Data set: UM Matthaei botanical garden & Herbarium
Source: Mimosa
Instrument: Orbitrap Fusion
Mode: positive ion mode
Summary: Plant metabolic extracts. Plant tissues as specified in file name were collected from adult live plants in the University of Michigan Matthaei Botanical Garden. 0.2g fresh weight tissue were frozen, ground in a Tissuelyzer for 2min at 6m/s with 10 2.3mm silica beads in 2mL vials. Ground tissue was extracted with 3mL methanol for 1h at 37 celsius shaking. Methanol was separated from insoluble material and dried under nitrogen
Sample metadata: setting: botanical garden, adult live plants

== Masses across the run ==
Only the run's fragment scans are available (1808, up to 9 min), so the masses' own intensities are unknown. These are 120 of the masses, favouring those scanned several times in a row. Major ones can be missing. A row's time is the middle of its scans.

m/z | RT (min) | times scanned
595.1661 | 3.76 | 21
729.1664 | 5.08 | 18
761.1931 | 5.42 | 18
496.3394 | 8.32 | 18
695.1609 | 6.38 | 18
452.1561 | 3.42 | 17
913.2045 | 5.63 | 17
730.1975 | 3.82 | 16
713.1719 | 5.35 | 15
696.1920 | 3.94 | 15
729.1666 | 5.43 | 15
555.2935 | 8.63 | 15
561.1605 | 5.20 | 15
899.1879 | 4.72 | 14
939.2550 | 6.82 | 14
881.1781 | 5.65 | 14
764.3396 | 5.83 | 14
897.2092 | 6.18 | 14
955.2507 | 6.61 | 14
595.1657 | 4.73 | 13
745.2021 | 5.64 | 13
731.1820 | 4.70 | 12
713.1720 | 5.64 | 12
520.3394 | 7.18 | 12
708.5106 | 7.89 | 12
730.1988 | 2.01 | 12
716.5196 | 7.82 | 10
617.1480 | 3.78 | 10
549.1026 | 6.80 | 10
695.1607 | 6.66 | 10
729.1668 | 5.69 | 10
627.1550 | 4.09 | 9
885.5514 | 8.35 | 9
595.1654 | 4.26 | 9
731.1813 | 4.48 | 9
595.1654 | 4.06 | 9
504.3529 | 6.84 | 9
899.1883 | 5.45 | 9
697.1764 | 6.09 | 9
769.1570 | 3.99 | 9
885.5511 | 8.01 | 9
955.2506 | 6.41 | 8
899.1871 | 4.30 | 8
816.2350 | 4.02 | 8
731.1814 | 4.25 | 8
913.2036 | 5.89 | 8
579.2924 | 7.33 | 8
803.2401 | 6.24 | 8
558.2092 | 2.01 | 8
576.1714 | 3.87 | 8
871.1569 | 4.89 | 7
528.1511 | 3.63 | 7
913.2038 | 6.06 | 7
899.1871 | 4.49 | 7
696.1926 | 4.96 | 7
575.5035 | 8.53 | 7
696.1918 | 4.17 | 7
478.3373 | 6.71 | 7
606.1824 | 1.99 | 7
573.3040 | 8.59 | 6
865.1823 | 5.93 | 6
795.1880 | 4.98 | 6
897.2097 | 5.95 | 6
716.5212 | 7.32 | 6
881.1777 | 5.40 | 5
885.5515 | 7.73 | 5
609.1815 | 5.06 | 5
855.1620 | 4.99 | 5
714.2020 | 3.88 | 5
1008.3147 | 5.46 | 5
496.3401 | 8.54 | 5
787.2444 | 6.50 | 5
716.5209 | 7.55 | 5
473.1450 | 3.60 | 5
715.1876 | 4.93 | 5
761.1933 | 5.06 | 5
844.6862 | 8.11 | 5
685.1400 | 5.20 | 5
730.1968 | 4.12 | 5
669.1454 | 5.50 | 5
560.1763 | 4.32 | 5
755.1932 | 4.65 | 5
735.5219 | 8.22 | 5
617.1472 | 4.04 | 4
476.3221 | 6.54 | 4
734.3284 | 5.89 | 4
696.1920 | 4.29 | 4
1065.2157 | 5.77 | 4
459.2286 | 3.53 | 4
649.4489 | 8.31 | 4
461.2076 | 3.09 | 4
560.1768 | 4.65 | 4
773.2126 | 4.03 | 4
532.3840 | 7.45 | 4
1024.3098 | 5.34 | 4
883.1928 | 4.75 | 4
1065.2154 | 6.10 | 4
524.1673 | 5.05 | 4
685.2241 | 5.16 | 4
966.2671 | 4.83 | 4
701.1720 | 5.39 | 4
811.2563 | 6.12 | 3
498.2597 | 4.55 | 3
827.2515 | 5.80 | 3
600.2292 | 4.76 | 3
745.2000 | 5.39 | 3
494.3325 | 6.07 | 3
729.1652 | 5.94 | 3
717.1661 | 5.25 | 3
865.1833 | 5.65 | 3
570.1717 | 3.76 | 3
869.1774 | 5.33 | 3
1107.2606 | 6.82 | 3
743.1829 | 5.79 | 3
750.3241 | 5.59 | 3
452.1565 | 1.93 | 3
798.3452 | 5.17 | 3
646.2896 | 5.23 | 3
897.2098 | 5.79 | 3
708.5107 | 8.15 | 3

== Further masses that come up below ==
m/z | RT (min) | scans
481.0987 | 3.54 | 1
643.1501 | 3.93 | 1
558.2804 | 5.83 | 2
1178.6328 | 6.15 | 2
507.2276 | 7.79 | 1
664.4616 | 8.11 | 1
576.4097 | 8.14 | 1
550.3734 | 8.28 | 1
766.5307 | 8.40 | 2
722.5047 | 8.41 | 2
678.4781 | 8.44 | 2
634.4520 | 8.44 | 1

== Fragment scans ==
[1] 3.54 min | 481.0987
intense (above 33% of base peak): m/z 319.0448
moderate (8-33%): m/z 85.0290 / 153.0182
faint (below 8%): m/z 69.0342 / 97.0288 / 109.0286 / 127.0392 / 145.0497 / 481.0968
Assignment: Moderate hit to Myricetin-3-O-galactoside, O=c1c(OC2OC(CO)C(O)C(O)C2O)c(-c2cc(O)c(O)c(O)c2)oc2cc(O)cc(O)c12; C21H20O13 as [M+H]+. The formula is firmer than the structure. Belongs to Phenylpropanoids and polyketides / Flavonoids.
Fragment ions: 69.0342 C4H5O+; 85.0290 C4H5O2+; 97.0288 C5H5O2+; 109.0286 C6H5O2+; 127.0392 C6H7O3+; 145.0497 C6H9O4+; 319.0448 C15H11O8+; 481.0968 precursor

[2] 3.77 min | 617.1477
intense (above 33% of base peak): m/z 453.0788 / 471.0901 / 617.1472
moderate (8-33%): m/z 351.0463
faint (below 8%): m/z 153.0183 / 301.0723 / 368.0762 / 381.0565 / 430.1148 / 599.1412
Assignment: Likely 2''-O-rhamnosylisoorietin, CC1OC(OC2C(c3c(O)cc4oc(-c5ccc(O)c(O)c5)cc(=O)c4c3O)OC(CO)C(O)C2O)C(O)C(O)C1O or a close isomer (C27H30O15, [M+Na]+). Estimated probability 0.87.
Fragment ions: 301.0723 C16H13O6+; 471.0901 C21H20NaO11+; 599.1412 C27H28NaO14+; 617.1472 precursor
Candidates for C27H30O15 [M+Na]+, with the chance of each: 2''-O-rhamnosylisoorietin, CC1OC(OC2C(c3c(O)cc4oc(-c5ccc(O)c(O)c5)cc(=O)c4c3O)OC(CO)C(O)C2O)C(O)C(O)C1O, p=0.26; Orientin 2''-O-rhamnoside, CC1OC(OC2C(c3c(O)cc(O)c4c(=O)cc(-c5ccc(O)c(O)c5)oc34)OC(CO)C(O)C2O)C(O)C(O)C1O, p=0.06; CC1OC(OC2C(c3c(O)cc(O)c4c(=O)c(O)c(-c5ccc(O)cc5)oc34)OC(CO)C(O)C2O)C(O)C(O)C1O, p=0.03; other, p=0.65

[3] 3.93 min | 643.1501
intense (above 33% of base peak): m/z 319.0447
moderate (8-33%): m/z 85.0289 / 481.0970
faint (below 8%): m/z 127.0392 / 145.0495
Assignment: Myricetin 3,3'-digalactoside, O=c1c(OC2OC(CO)C(O)C(O)C2O)c(-c2cc(O)c(O)c(OC3OC(CO)C(O)C(O)C3O)c2)oc2cc(O)cc(O)c12 or a close isomer (C27H30O18, [M+H]+). Estimated probability 0.92. Likely class: Flavonoids.
Fragment ions: 85.0289 C4H5O2+; 145.0495 C6H9O4+; 319.0447 C15H11O8+

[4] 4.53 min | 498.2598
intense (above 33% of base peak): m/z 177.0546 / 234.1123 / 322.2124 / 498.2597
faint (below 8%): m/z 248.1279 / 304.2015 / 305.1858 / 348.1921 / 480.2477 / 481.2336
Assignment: C27H35N3O6, seen as [M+H]+. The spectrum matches Di-feruloyl-spermidine, COc1cc(C=CC(=O)NCCCCNCCCNC(=O)C=Cc2ccc(O)c(OC)c2)ccc1O (MSI level 2). Class: Benzenoids / Phenols.
Fragment ions: 177.0546 C10H9O3+ feruloyl acylium; 234.1123 C13H16NO3+; 305.1858 C17H25N2O3+; 322.2124 C17H28N3O3+; 498.2597 precursor

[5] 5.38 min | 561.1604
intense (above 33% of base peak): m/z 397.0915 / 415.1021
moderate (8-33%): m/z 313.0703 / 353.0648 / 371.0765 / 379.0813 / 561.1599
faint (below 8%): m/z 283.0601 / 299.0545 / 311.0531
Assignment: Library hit: CC1OC(c2c(O)cc3oc(-c4ccc(O)cc4)cc(=O)c3c2O)C(OC2OC(C)C(O)C(O)C2O)C(O)C1=O; C27H28O13; [M+H]+. Stereochemistry is not determined. Class: Phenylpropanoids and polyketides > Flavonoids.
Fragment ions: 283.0601 C16H11O5+; 371.0765 C19H15O8+; 379.0813 C21H15O7+; 397.0915 C21H17O8+; 415.1021 C21H19O9+; 561.1599 precursor

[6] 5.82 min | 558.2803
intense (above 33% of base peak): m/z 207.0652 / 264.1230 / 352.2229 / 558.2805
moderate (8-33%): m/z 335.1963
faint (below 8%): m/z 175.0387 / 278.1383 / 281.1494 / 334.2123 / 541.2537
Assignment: [M+H]+ of C29H39N3O8; a weak lead is N(1),N(8)-bis(sinapoyl)-spermidine, COc1cc(C=CC(=O)NCCCCNCCCNC(=O)C=Cc2cc(OC)c(O)c(OC)c2)cc(OC)c1O or something close to it. Estimated probability 0.51.
Fragment ions: 175.0387 C10H7O3+; 207.0652 C11H11O4+; 264.1230 C14H18NO4+; 281.1494 C14H21N2O4+; 334.2123 C18H28N3O3+; 335.1963 C18H27N2O4+; 352.2229 C18H30N3O4+; 558.2805 precursor
Candidates for C29H39N3O8 [M+H]+, with the chance of each: N(1),N(8)-bis(sinapoyl)-spermidine, COc1cc(C=CC(=O)NCCCCNCCCNC(=O)C=Cc2cc(OC)c(O)c(OC)c2)cc(OC)c1O, p=0.33; COc1cc(C=CC(=O)NCCCCN(CCCN)C(=O)C=Cc2cc(OC)c(O)c(OC)c2)cc(OC)c1O, p=0.11; COc1cc(C=CC(=O)NCCCN(CCCCN)C(=O)C=Cc2cc(OC)c(O)c(OC)c2)cc(OC)c1O, p=0.09; other, p=0.47

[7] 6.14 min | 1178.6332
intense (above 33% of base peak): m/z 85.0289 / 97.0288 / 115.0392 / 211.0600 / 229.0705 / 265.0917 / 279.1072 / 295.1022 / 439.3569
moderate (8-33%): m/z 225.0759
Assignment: [M+NH4]+ of C57H92O24; a weak lead is CC1OC(OC2C(OC3CCC4(C)C(CCC5(C)C4CC=C4C6CC(C)(C)CCC6(C(=O)O)CCC45C)C3(C)C)OCC(O)C2OC2OCC(OC3OC(CO)C(O)C(O)C3O)C(O)C2O)C(O)C(OC2OCC(O)C(O)C2O)C1O or something close to it. Estimated probability 0.52. Likely class: Prenol lipids.
Fragment ions: 85.0289 C4H5O2+; 97.0288 C5H5O2+; 115.0392 C5H7O3+; 211.0600 C10H11O5+; 225.0759 C11H13O5+; 229.0705 C10H13O6+; 265.0917 C10H17O8+; 295.1022 C11H19O9+; 439.3569 C30H47O2+

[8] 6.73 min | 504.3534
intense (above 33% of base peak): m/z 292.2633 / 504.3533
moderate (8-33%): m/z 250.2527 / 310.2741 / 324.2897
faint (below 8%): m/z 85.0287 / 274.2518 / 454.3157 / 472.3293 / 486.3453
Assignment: Likely the lipid HexCer 20:1;O2 (C26H49NO8, [M+H]+). Estimated probability 0.76.
Fragment ions: 250.2527 C17H32N+; 292.2633 C19H34NO+; 310.2741 C19H36NO2+; 324.2897 C20H38NO2+; 486.3453 C26H48NO7+; 504.3533 precursor

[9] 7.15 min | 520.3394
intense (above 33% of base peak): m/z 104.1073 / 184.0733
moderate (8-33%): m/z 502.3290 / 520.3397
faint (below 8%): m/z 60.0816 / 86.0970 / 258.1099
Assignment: lysophosphatidylcholine; LPC 18:2; C26H50NO7P; [M+H]+.
Fragment ions: 86.0970 C5H12N+; 104.1073 C5H14NO+; 184.0733 C5H15NO4P+; 502.3290 C26H49NO6P+; 520.3397 precursor

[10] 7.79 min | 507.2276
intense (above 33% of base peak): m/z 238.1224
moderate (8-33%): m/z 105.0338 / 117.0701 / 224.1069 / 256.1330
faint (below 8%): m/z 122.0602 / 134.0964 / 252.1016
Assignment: [M+H]+, C32H30N2O4, O=C(NC(COC(=O)C(Cc1ccccc1)NC(=O)c1ccccc1)Cc1ccccc1)c1ccccc1, Asperphenamate [level 2] Stereochemistry is not determined. Compound class: Organic acids and derivatives > Carboxylic acids and derivatives.
Fragment ions: 105.0338 C7H5O+ benzoyl; 117.0701 C9H9+; 122.0602 C7H8NO+; 134.0964 C9H12N+; 224.1069 C15H14NO+; 256.1330 C16H18NO2+

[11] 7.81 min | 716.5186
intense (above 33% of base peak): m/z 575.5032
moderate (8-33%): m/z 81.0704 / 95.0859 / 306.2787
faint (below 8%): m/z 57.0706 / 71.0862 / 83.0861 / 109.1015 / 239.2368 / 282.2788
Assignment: Lipid: PE 34:2 (C39H74NO8P, [M+H]+). Only the total of carbons and double bonds is known.
Fragment ions: 57.0706 C4H9+; 71.0862 C5H11+; 81.0704 C6H9+; 83.0861 C6H11+; 95.0859 C7H11+; 109.1015 C8H13+; 239.2368 C16H31O+; 575.5032 C37H67O4+

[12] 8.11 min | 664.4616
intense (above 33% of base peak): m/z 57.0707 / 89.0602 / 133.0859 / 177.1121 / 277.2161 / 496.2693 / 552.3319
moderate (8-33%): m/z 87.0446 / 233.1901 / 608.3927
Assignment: Tentatively Oxtoxynol-10, CC(C)(C)CC(C)(C)c1ccc(OCCOCCOCCOCCOCCOCCOCCOCCOCCOCCO)cc1 (C34H62O11, [M+NH4]+). Estimated probability 0.52.
Fragment ions: 57.0707 C4H9+; 87.0446 C4H7O2+; 89.0602 C4H9O2+; 133.0859 C6H13O3+; 177.1121 C8H17O4+; 233.1901 C16H25O+; 277.2161 C18H29O2+
Candidates for C34H62O11 [M+NH4]+, with the chance of each: Oxtoxynol-10, CC(C)(C)CC(C)(C)c1ccc(OCCOCCOCCOCCOCCOCCOCCOCCOCCOCCO)cc1, p=0.52; CCCCCCCCc1ccccc1OCCOCCOCCOCCOCCOCCOCCOCCOCCOCCO, p=0.03; CCCCCC(C)(C)c1ccc(OCCOCCOCCOCCOCCOCCOCCOCCOCCOCCO)cc1, p=0.03; other, p=0.42

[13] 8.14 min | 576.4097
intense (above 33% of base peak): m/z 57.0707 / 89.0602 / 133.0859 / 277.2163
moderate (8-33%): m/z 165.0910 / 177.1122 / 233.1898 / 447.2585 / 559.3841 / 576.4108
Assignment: Tentatively Anapoe-X-114, CC(C)(C)CC(C)(C)c1ccc(OCCOCCOCCOCCOCCOCCOCCOCCO)cc1 (C30H54O9, [M+NH4]+). Estimated probability 0.53.
Fragment ions: 57.0707 C4H9+; 89.0602 C4H9O2+; 133.0859 C6H13O3+; 165.0910 C10H13O2+; 177.1122 C8H17O4+; 233.1898 C16H25O+; 277.2163 C18H29O2+; 559.3841 C30H55O9+; 576.4108 precursor
Candidates for C30H54O9 [M+NH4]+, with the chance of each: Anapoe-X-114, CC(C)(C)CC(C)(C)c1ccc(OCCOCCOCCOCCOCCOCCOCCOCCO)cc1, p=0.53; CCCCCCCCc1ccc(OCCOCCOCCOCCOCCOCCOCCOCCO)cc1, p=0.11; other, p=0.36

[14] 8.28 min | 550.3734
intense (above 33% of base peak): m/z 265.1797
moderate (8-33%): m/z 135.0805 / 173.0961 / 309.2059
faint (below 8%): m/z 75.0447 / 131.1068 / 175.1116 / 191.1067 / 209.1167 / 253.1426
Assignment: Tentatively CCCCOCCOCC(O)COc1ccc(C(C)(C)c2ccc(OCC(O)COCCCC)cc2)cc1 (C31H48O7, [M+NH4]+). Estimated probability 0.65. Likely class: Benzene and substituted derivatives.
Fragment ions: 131.1068 C7H15O2+; 135.0805 C9H11O+; 173.0961 C12H13O+; 265.1797 C16H25O3+; 309.2059 C18H29O4+
Candidates for C31H48O7 [M+NH4]+, with the chance of each: CCCCOCCOCC(O)COc1ccc(C(C)(C)c2ccc(OCC(O)COCCCC)cc2)cc1, p=0.65; CC(C)COCCOCC(O)COc1ccc(C(C)(C)c2ccc(OCC(O)COCC(C)C)cc2)cc1 (in silico), p=0.03; other, p=0.32

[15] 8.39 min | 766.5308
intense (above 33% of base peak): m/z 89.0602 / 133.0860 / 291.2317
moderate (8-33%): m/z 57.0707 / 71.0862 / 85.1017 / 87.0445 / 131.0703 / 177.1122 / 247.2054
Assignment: [M+NH4]+ of C39H72O13; a weak lead is CCCCCCCCCc1ccc(OCCOCCOCCOCCOCCOCCOCCOCCOCCOCCOCCOCCO)cc1 or something close to it. Estimated probability 0.52.
Fragment ions: 57.0707 C4H9+; 71.0862 C5H11+; 85.1017 C6H13+; 87.0445 C4H7O2+; 89.0602 C4H9O2+; 131.0703 C6H11O3+; 133.0860 C6H13O3+; 177.1122 C8H17O4+; 291.2317 C19H31O2+
Candidates for C39H72O13 [M+NH4]+, with the chance of each: CCCCCCCCCc1ccc(OCCOCCOCCOCCOCCOCCOCCOCCOCCOCCOCCOCCO)cc1, p=0.33; CCCCCCC(C)(C)c1ccc(OCCOCCOCCOCCOCCOCCOCCOCCOCCOCCOCCOCCO)cc1, p=0.04; other, p=0.63

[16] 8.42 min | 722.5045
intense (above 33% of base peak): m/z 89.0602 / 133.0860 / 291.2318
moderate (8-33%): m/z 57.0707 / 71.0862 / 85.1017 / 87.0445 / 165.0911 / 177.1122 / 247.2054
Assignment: [M+NH4]+ of C37H68O12; a weak lead is CCCCCCCCCc1ccc(OCCOCCOCCOCCOCCOCCOCCOCCOCCOCCOCCO)cc1 or something close to it. Estimated probability 0.53. Likely class: Phenol ethers.
Fragment ions: 57.0707 C4H9+; 71.0862 C5H11+; 85.1017 C6H13+; 87.0445 C4H7O2+; 89.0602 C4H9O2+; 133.0860 C6H13O3+; 165.0911 C10H13O2+; 177.1122 C8H17O4+; 291.2318 C19H31O2+
Candidates for C37H68O12 [M+NH4]+, with the chance of each: CCCCCCCCCc1ccc(OCCOCCOCCOCCOCCOCCOCCOCCOCCOCCOCCO)cc1, p=0.37; CCCCCCC(C)(C)c1ccc(OCCOCCOCCOCCOCCOCCOCCOCCOCCOCCOCCO)cc1, p=0.11; CCC(C)CCC(CC)c1ccc(OCCOCCOCCOCCOCCOCCOCCOCCOCCOCCOCCO)cc1, p=0.06; other, p=0.46

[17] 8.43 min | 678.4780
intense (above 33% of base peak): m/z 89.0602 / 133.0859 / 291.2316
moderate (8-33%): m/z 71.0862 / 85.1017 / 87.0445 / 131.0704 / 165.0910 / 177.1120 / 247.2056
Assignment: [M+NH4]+ of C35H64O11; a weak lead is CCCCCCCCCc1ccc(OCCOCCOCCOCCOCCOCCOCCOCCOCCOCCO)cc1 or something close to it. Estimated probability 0.52. Likely class: Phenol ethers.
Fragment ions: 71.0862 C5H11+; 85.1017 C6H13+; 87.0445 C4H7O2+; 89.0602 C4H9O2+; 131.0704 C6H11O3+; 133.0859 C6H13O3+; 165.0910 C10H13O2+; 177.1120 C8H17O4+; 247.2056 C17H27O+
Candidates for C35H64O11 [M+NH4]+, with the chance of each: CCCCCCCCCc1ccc(OCCOCCOCCOCCOCCOCCOCCOCCOCCOCCO)cc1, p=0.18; CCCCCCC(C)(C)c1ccc(OCCOCCOCCOCCOCCOCCOCCOCCOCCOCCO)cc1, p=0.14; CC(C)CC(C)CC(C)c1ccc(OCCOCCOCCOCCOCCOCCOCCOCCOCCOCCO)cc1, p=0.06; other, p=0.62

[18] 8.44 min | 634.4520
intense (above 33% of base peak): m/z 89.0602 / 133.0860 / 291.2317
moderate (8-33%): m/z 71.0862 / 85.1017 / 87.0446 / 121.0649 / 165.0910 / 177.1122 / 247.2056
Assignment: Nonoxynol-9, C33H60O10, [M+NH4]+, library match (level 2). SMILES CCCCCCCCCc1ccc(OCCOCCOCCOCCOCCOCCOCCOCCOCCO)cc1 A positional isomer or stereoisomer could give the same spectrum. (Benzenoids / Phenol ethers).
Fragment ions: 71.0862 C5H11+; 85.1017 C6H13+; 87.0446 C4H7O2+; 89.0602 C4H9O2+; 121.0649 C8H9O+; 133.0860 C6H13O3+; 165.0910 C10H13O2+; 177.1122 C8H17O4+; 247.2056 C17H27O+; 291.2317 C19H31O2+

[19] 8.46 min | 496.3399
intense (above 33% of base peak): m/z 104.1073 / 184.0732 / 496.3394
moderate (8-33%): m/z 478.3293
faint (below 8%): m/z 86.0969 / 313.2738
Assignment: Lipid: LPC 16:0 (C24H50NO7P, [M+H]+). Branching and the place of the chain on the backbone are not determined.
Fragment ions: 86.0969 C5H12N+; 104.1073 C5H14NO+; 184.0732 C5H15NO4P+; 478.3293 C24H49NO6P+; 496.3394 precursor

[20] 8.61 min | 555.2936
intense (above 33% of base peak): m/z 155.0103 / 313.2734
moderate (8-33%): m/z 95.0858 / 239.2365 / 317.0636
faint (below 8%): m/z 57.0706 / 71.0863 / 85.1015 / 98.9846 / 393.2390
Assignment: [M+H-H2O]+ of LPI 16:0, C25H49O12P. Estimated probability 0.91.
Fragment ions: 57.0706 C4H9+; 71.0863 C5H11+; 85.1015 C6H13+; 95.0858 C7H11+; 98.9846 H4O4P+; 155.0103 C3H8O5P+; 317.0636 C9H18O10P+

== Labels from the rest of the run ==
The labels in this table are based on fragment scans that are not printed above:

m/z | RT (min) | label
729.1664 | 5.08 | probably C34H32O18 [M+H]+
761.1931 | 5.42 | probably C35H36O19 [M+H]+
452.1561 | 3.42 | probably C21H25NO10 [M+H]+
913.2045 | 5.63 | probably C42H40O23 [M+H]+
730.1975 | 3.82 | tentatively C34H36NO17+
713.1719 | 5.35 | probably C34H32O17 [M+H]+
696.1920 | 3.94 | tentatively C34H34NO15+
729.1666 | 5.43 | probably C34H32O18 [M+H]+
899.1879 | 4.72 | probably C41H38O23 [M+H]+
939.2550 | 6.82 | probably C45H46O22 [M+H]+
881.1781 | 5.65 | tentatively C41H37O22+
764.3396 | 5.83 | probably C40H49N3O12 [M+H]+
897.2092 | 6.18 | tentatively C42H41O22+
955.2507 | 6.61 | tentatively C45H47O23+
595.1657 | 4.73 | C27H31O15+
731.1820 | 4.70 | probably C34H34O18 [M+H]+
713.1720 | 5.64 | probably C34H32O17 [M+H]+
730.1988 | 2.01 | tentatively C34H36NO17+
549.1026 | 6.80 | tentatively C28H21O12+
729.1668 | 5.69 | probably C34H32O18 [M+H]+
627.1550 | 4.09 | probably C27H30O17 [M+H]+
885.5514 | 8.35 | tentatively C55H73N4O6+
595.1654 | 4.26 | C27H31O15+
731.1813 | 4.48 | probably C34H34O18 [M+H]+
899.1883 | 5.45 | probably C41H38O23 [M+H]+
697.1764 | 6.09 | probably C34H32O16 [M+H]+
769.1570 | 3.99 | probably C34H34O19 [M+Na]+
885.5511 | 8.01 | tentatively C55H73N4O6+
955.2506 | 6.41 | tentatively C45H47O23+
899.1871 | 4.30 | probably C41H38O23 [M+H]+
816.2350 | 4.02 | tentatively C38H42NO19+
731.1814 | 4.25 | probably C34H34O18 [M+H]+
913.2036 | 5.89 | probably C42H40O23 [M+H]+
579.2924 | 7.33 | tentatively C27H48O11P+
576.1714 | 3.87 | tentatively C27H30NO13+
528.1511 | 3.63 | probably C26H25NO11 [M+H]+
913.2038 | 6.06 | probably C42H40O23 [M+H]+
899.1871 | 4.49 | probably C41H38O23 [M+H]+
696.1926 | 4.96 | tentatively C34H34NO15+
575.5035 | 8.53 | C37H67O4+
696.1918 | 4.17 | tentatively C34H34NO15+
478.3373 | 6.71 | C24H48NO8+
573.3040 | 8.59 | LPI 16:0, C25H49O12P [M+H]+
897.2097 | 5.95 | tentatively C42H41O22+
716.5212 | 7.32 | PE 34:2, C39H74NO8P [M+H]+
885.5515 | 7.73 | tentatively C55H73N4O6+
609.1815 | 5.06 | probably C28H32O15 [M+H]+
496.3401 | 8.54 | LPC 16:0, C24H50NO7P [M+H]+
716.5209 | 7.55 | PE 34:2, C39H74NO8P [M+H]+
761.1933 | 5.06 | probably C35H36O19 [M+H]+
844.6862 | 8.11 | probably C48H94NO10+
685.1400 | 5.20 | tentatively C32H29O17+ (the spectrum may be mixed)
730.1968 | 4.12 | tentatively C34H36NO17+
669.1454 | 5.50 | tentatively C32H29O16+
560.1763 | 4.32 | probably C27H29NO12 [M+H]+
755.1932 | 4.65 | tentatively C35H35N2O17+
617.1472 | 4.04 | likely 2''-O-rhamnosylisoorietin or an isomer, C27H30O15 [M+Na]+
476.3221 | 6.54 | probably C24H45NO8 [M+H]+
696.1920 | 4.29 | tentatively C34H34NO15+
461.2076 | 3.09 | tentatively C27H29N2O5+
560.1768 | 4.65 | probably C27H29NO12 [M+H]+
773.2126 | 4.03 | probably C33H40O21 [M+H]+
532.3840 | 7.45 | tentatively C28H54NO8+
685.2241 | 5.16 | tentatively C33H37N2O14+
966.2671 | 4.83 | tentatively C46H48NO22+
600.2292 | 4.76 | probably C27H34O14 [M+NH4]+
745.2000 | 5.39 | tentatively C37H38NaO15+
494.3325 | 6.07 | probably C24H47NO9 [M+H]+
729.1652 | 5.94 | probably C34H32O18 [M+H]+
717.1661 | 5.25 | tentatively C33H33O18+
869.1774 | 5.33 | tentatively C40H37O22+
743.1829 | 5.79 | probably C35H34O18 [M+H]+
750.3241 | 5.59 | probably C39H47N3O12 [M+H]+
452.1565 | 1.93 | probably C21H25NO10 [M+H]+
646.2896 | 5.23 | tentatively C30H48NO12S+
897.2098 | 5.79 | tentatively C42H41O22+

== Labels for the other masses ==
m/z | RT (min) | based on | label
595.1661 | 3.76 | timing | probably [M+H]+ of the molecule that gives 617.1480 (likely 2''-O-rhamnosylisoorietin or an isomer)
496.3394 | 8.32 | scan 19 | LPC 16:0, C24H50NO7P [M+H]+
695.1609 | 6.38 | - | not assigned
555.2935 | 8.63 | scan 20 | LPI 16:0, C25H49O12P [M+H-H2O]+
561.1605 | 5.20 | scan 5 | putatively CC1OC(c2c(O)cc3oc(-c4ccc(O)cc4)cc(=O)c3c2O)C(OC2OC(C)C(O)C(O)C2O)C(O)C1=O or an isomer, C27H28O13 [M+H]+
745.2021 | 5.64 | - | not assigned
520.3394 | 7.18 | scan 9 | LPC 18:2, C26H50NO7P [M+H]+
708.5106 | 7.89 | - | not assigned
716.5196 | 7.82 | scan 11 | PE 34:2, C39H74NO8P [M+H]+
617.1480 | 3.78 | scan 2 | likely 2''-O-rhamnosylisoorietin or an isomer, C27H30O15 [M+Na]+
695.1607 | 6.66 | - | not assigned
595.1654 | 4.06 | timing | probably [M+H]+ of the molecule that gives 617.1472 (likely 2''-O-rhamnosylisoorietin or an isomer)
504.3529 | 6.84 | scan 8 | likely HexCer 20:1;O2, C26H49NO8 [M+H]+
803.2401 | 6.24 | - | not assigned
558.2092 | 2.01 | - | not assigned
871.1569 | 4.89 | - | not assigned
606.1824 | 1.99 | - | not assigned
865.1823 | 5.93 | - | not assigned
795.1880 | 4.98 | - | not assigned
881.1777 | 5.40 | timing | probably [M+H-H2O]+ of the molecule that gives 899.1883 (C41H38O23)
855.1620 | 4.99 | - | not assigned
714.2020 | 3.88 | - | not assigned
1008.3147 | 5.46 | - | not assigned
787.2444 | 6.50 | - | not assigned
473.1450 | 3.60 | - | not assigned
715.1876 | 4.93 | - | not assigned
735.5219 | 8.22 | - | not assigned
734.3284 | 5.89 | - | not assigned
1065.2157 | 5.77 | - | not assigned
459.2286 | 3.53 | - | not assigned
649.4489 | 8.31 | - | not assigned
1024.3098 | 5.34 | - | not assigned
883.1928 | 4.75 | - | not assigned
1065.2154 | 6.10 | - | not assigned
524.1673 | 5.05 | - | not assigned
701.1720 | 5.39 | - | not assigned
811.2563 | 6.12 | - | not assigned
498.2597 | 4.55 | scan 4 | putatively Di-feruloyl-spermidine, C27H35N3O6 [M+H]+
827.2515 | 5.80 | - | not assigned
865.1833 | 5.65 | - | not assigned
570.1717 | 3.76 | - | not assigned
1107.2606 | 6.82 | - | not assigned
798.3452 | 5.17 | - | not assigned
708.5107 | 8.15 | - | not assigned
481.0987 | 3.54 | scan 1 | tentatively Myricetin-3-O-galactoside or an isomer, C21H20O13 [M+H]+
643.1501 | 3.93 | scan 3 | Myricetin 3,3'-digalactoside or an isomer, C27H30O18 [M+H]+
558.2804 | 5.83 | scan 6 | tentatively N(1),N(8)-bis(sinapoyl)-spermidine or an isomer, C29H39N3O8 [M+H]+
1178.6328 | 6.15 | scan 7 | tentatively CC1OC(OC2C(OC3CCC4(C)C(CCC5(C)C4CC=C4C6CC(C)(C)CCC6(C(=O)O)CCC45C)C3(C)C)OCC(O)C2OC2OCC(OC3OC(CO)C(O)C(O)C3O)C(O)C2O)C(O)C(OC2OCC(O)C(O)C2O)C1O or an isomer, C57H92O24 [M+NH4]+
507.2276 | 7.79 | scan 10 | putatively Asperphenamate, C32H30N2O4 [M+H]+
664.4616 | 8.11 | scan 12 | tentatively Oxtoxynol-10, C34H62O11 [M+NH4]+, usually a lab contaminant
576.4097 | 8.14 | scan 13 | tentatively Anapoe-X-114, C30H54O9 [M+NH4]+, usually a lab contaminant
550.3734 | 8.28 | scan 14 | tentatively CCCCOCCOCC(O)COc1ccc(C(C)(C)c2ccc(OCC(O)COCCCC)cc2)cc1, C31H48O7 [M+NH4]+, usually a lab contaminant
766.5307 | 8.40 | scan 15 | tentatively CCCCCCCCCc1ccc(OCCOCCOCCOCCOCCOCCOCCOCCOCCOCCOCCOCCO)cc1 or an isomer, C39H72O13 [M+NH4]+, usually a lab contaminant
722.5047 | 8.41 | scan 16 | tentatively CCCCCCCCCc1ccc(OCCOCCOCCOCCOCCOCCOCCOCCOCCOCCOCCO)cc1 or an isomer, C37H68O12 [M+NH4]+, usually a lab contaminant
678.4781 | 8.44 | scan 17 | tentatively CCCCCCCCCc1ccc(OCCOCCOCCOCCOCCOCCOCCOCCOCCOCCO)cc1 or an isomer, C35H64O11 [M+NH4]+, usually a lab contaminant
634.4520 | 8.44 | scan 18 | putatively Nonoxynol-9, C33H60O10 [M+NH4]+, usually a lab contaminant

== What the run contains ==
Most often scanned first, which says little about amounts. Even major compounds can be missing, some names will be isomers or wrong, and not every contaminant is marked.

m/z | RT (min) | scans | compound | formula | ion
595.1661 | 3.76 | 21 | likely 2''-O-rhamnosylisoorietin or an isomer | C27H30O15 | probably [M+H]+
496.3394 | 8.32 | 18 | LPC 16:0 | C24H50NO7P | [M+H]+
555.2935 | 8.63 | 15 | LPI 16:0 | C25H49O12P | [M+H-H2O]+
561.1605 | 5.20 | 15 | putatively CC1OC(c2c(O)cc3oc(-c4ccc(O)cc4)cc(=O)c3c2O)C(OC2OC(C)C(O)C(O)C2O)C(O)C1=O or an isomer | C27H28O13 | [M+H]+
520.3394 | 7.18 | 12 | LPC 18:2 | C26H50NO7P | [M+H]+
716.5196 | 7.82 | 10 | PE 34:2 | C39H74NO8P | [M+H]+
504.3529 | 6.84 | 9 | likely HexCer 20:1;O2 | C26H49NO8 | [M+H]+
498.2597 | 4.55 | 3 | putatively Di-feruloyl-spermidine | C27H35N3O6 | [M+H]+
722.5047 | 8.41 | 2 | tentatively CCCCCCCCCc1ccc(OCCOCCOCCOCCOCCOCCOCCOCCOCCOCCOCCO)cc1 or an isomer, usually a lab contaminant | C37H68O12 | [M+NH4]+
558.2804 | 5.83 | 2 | tentatively N(1),N(8)-bis(sinapoyl)-spermidine or an isomer | C29H39N3O8 | [M+H]+
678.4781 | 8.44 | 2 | tentatively CCCCCCCCCc1ccc(OCCOCCOCCOCCOCCOCCOCCOCCOCCOCCO)cc1 or an isomer, usually a lab contaminant | C35H64O11 | [M+NH4]+
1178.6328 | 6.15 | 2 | tentatively CC1OC(OC2C(OC3CCC4(C)C(CCC5(C)C4CC=C4C6CC(C)(C)CCC6(C(=O)O)CCC45C)C3(C)C)OCC(O)C2OC2OCC(OC3OC(CO)C(O)C(O)C3O)C(O)C2O)C(O)C(OC2OCC(O)C(O)C2O)C1O or an isomer | C57H92O24 | [M+NH4]+
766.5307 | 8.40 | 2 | tentatively CCCCCCCCCc1ccc(OCCOCCOCCOCCOCCOCCOCCOCCOCCOCCOCCOCCO)cc1 or an isomer, usually a lab contaminant | C39H72O13 | [M+NH4]+
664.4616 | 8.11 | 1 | tentatively Oxtoxynol-10, usually a lab contaminant | C34H62O11 | [M+NH4]+
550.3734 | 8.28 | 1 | tentatively CCCCOCCOCC(O)COc1ccc(C(C)(C)c2ccc(OCC(O)COCCCC)cc2)cc1, usually a lab contaminant | C31H48O7 | [M+NH4]+
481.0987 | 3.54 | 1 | tentatively Myricetin-3-O-galactoside or an isomer | C21H20O13 | [M+H]+
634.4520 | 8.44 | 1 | putatively Nonoxynol-9, usually a lab contaminant | C33H60O10 | [M+NH4]+
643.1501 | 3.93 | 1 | Myricetin 3,3'-digalactoside or an isomer | C27H30O18 | [M+H]+
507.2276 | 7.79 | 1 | putatively Asperphenamate | C32H30N2O4 | [M+H]+
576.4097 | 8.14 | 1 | tentatively Anapoe-X-114, usually a lab contaminant | C30H54O9 | [M+NH4]+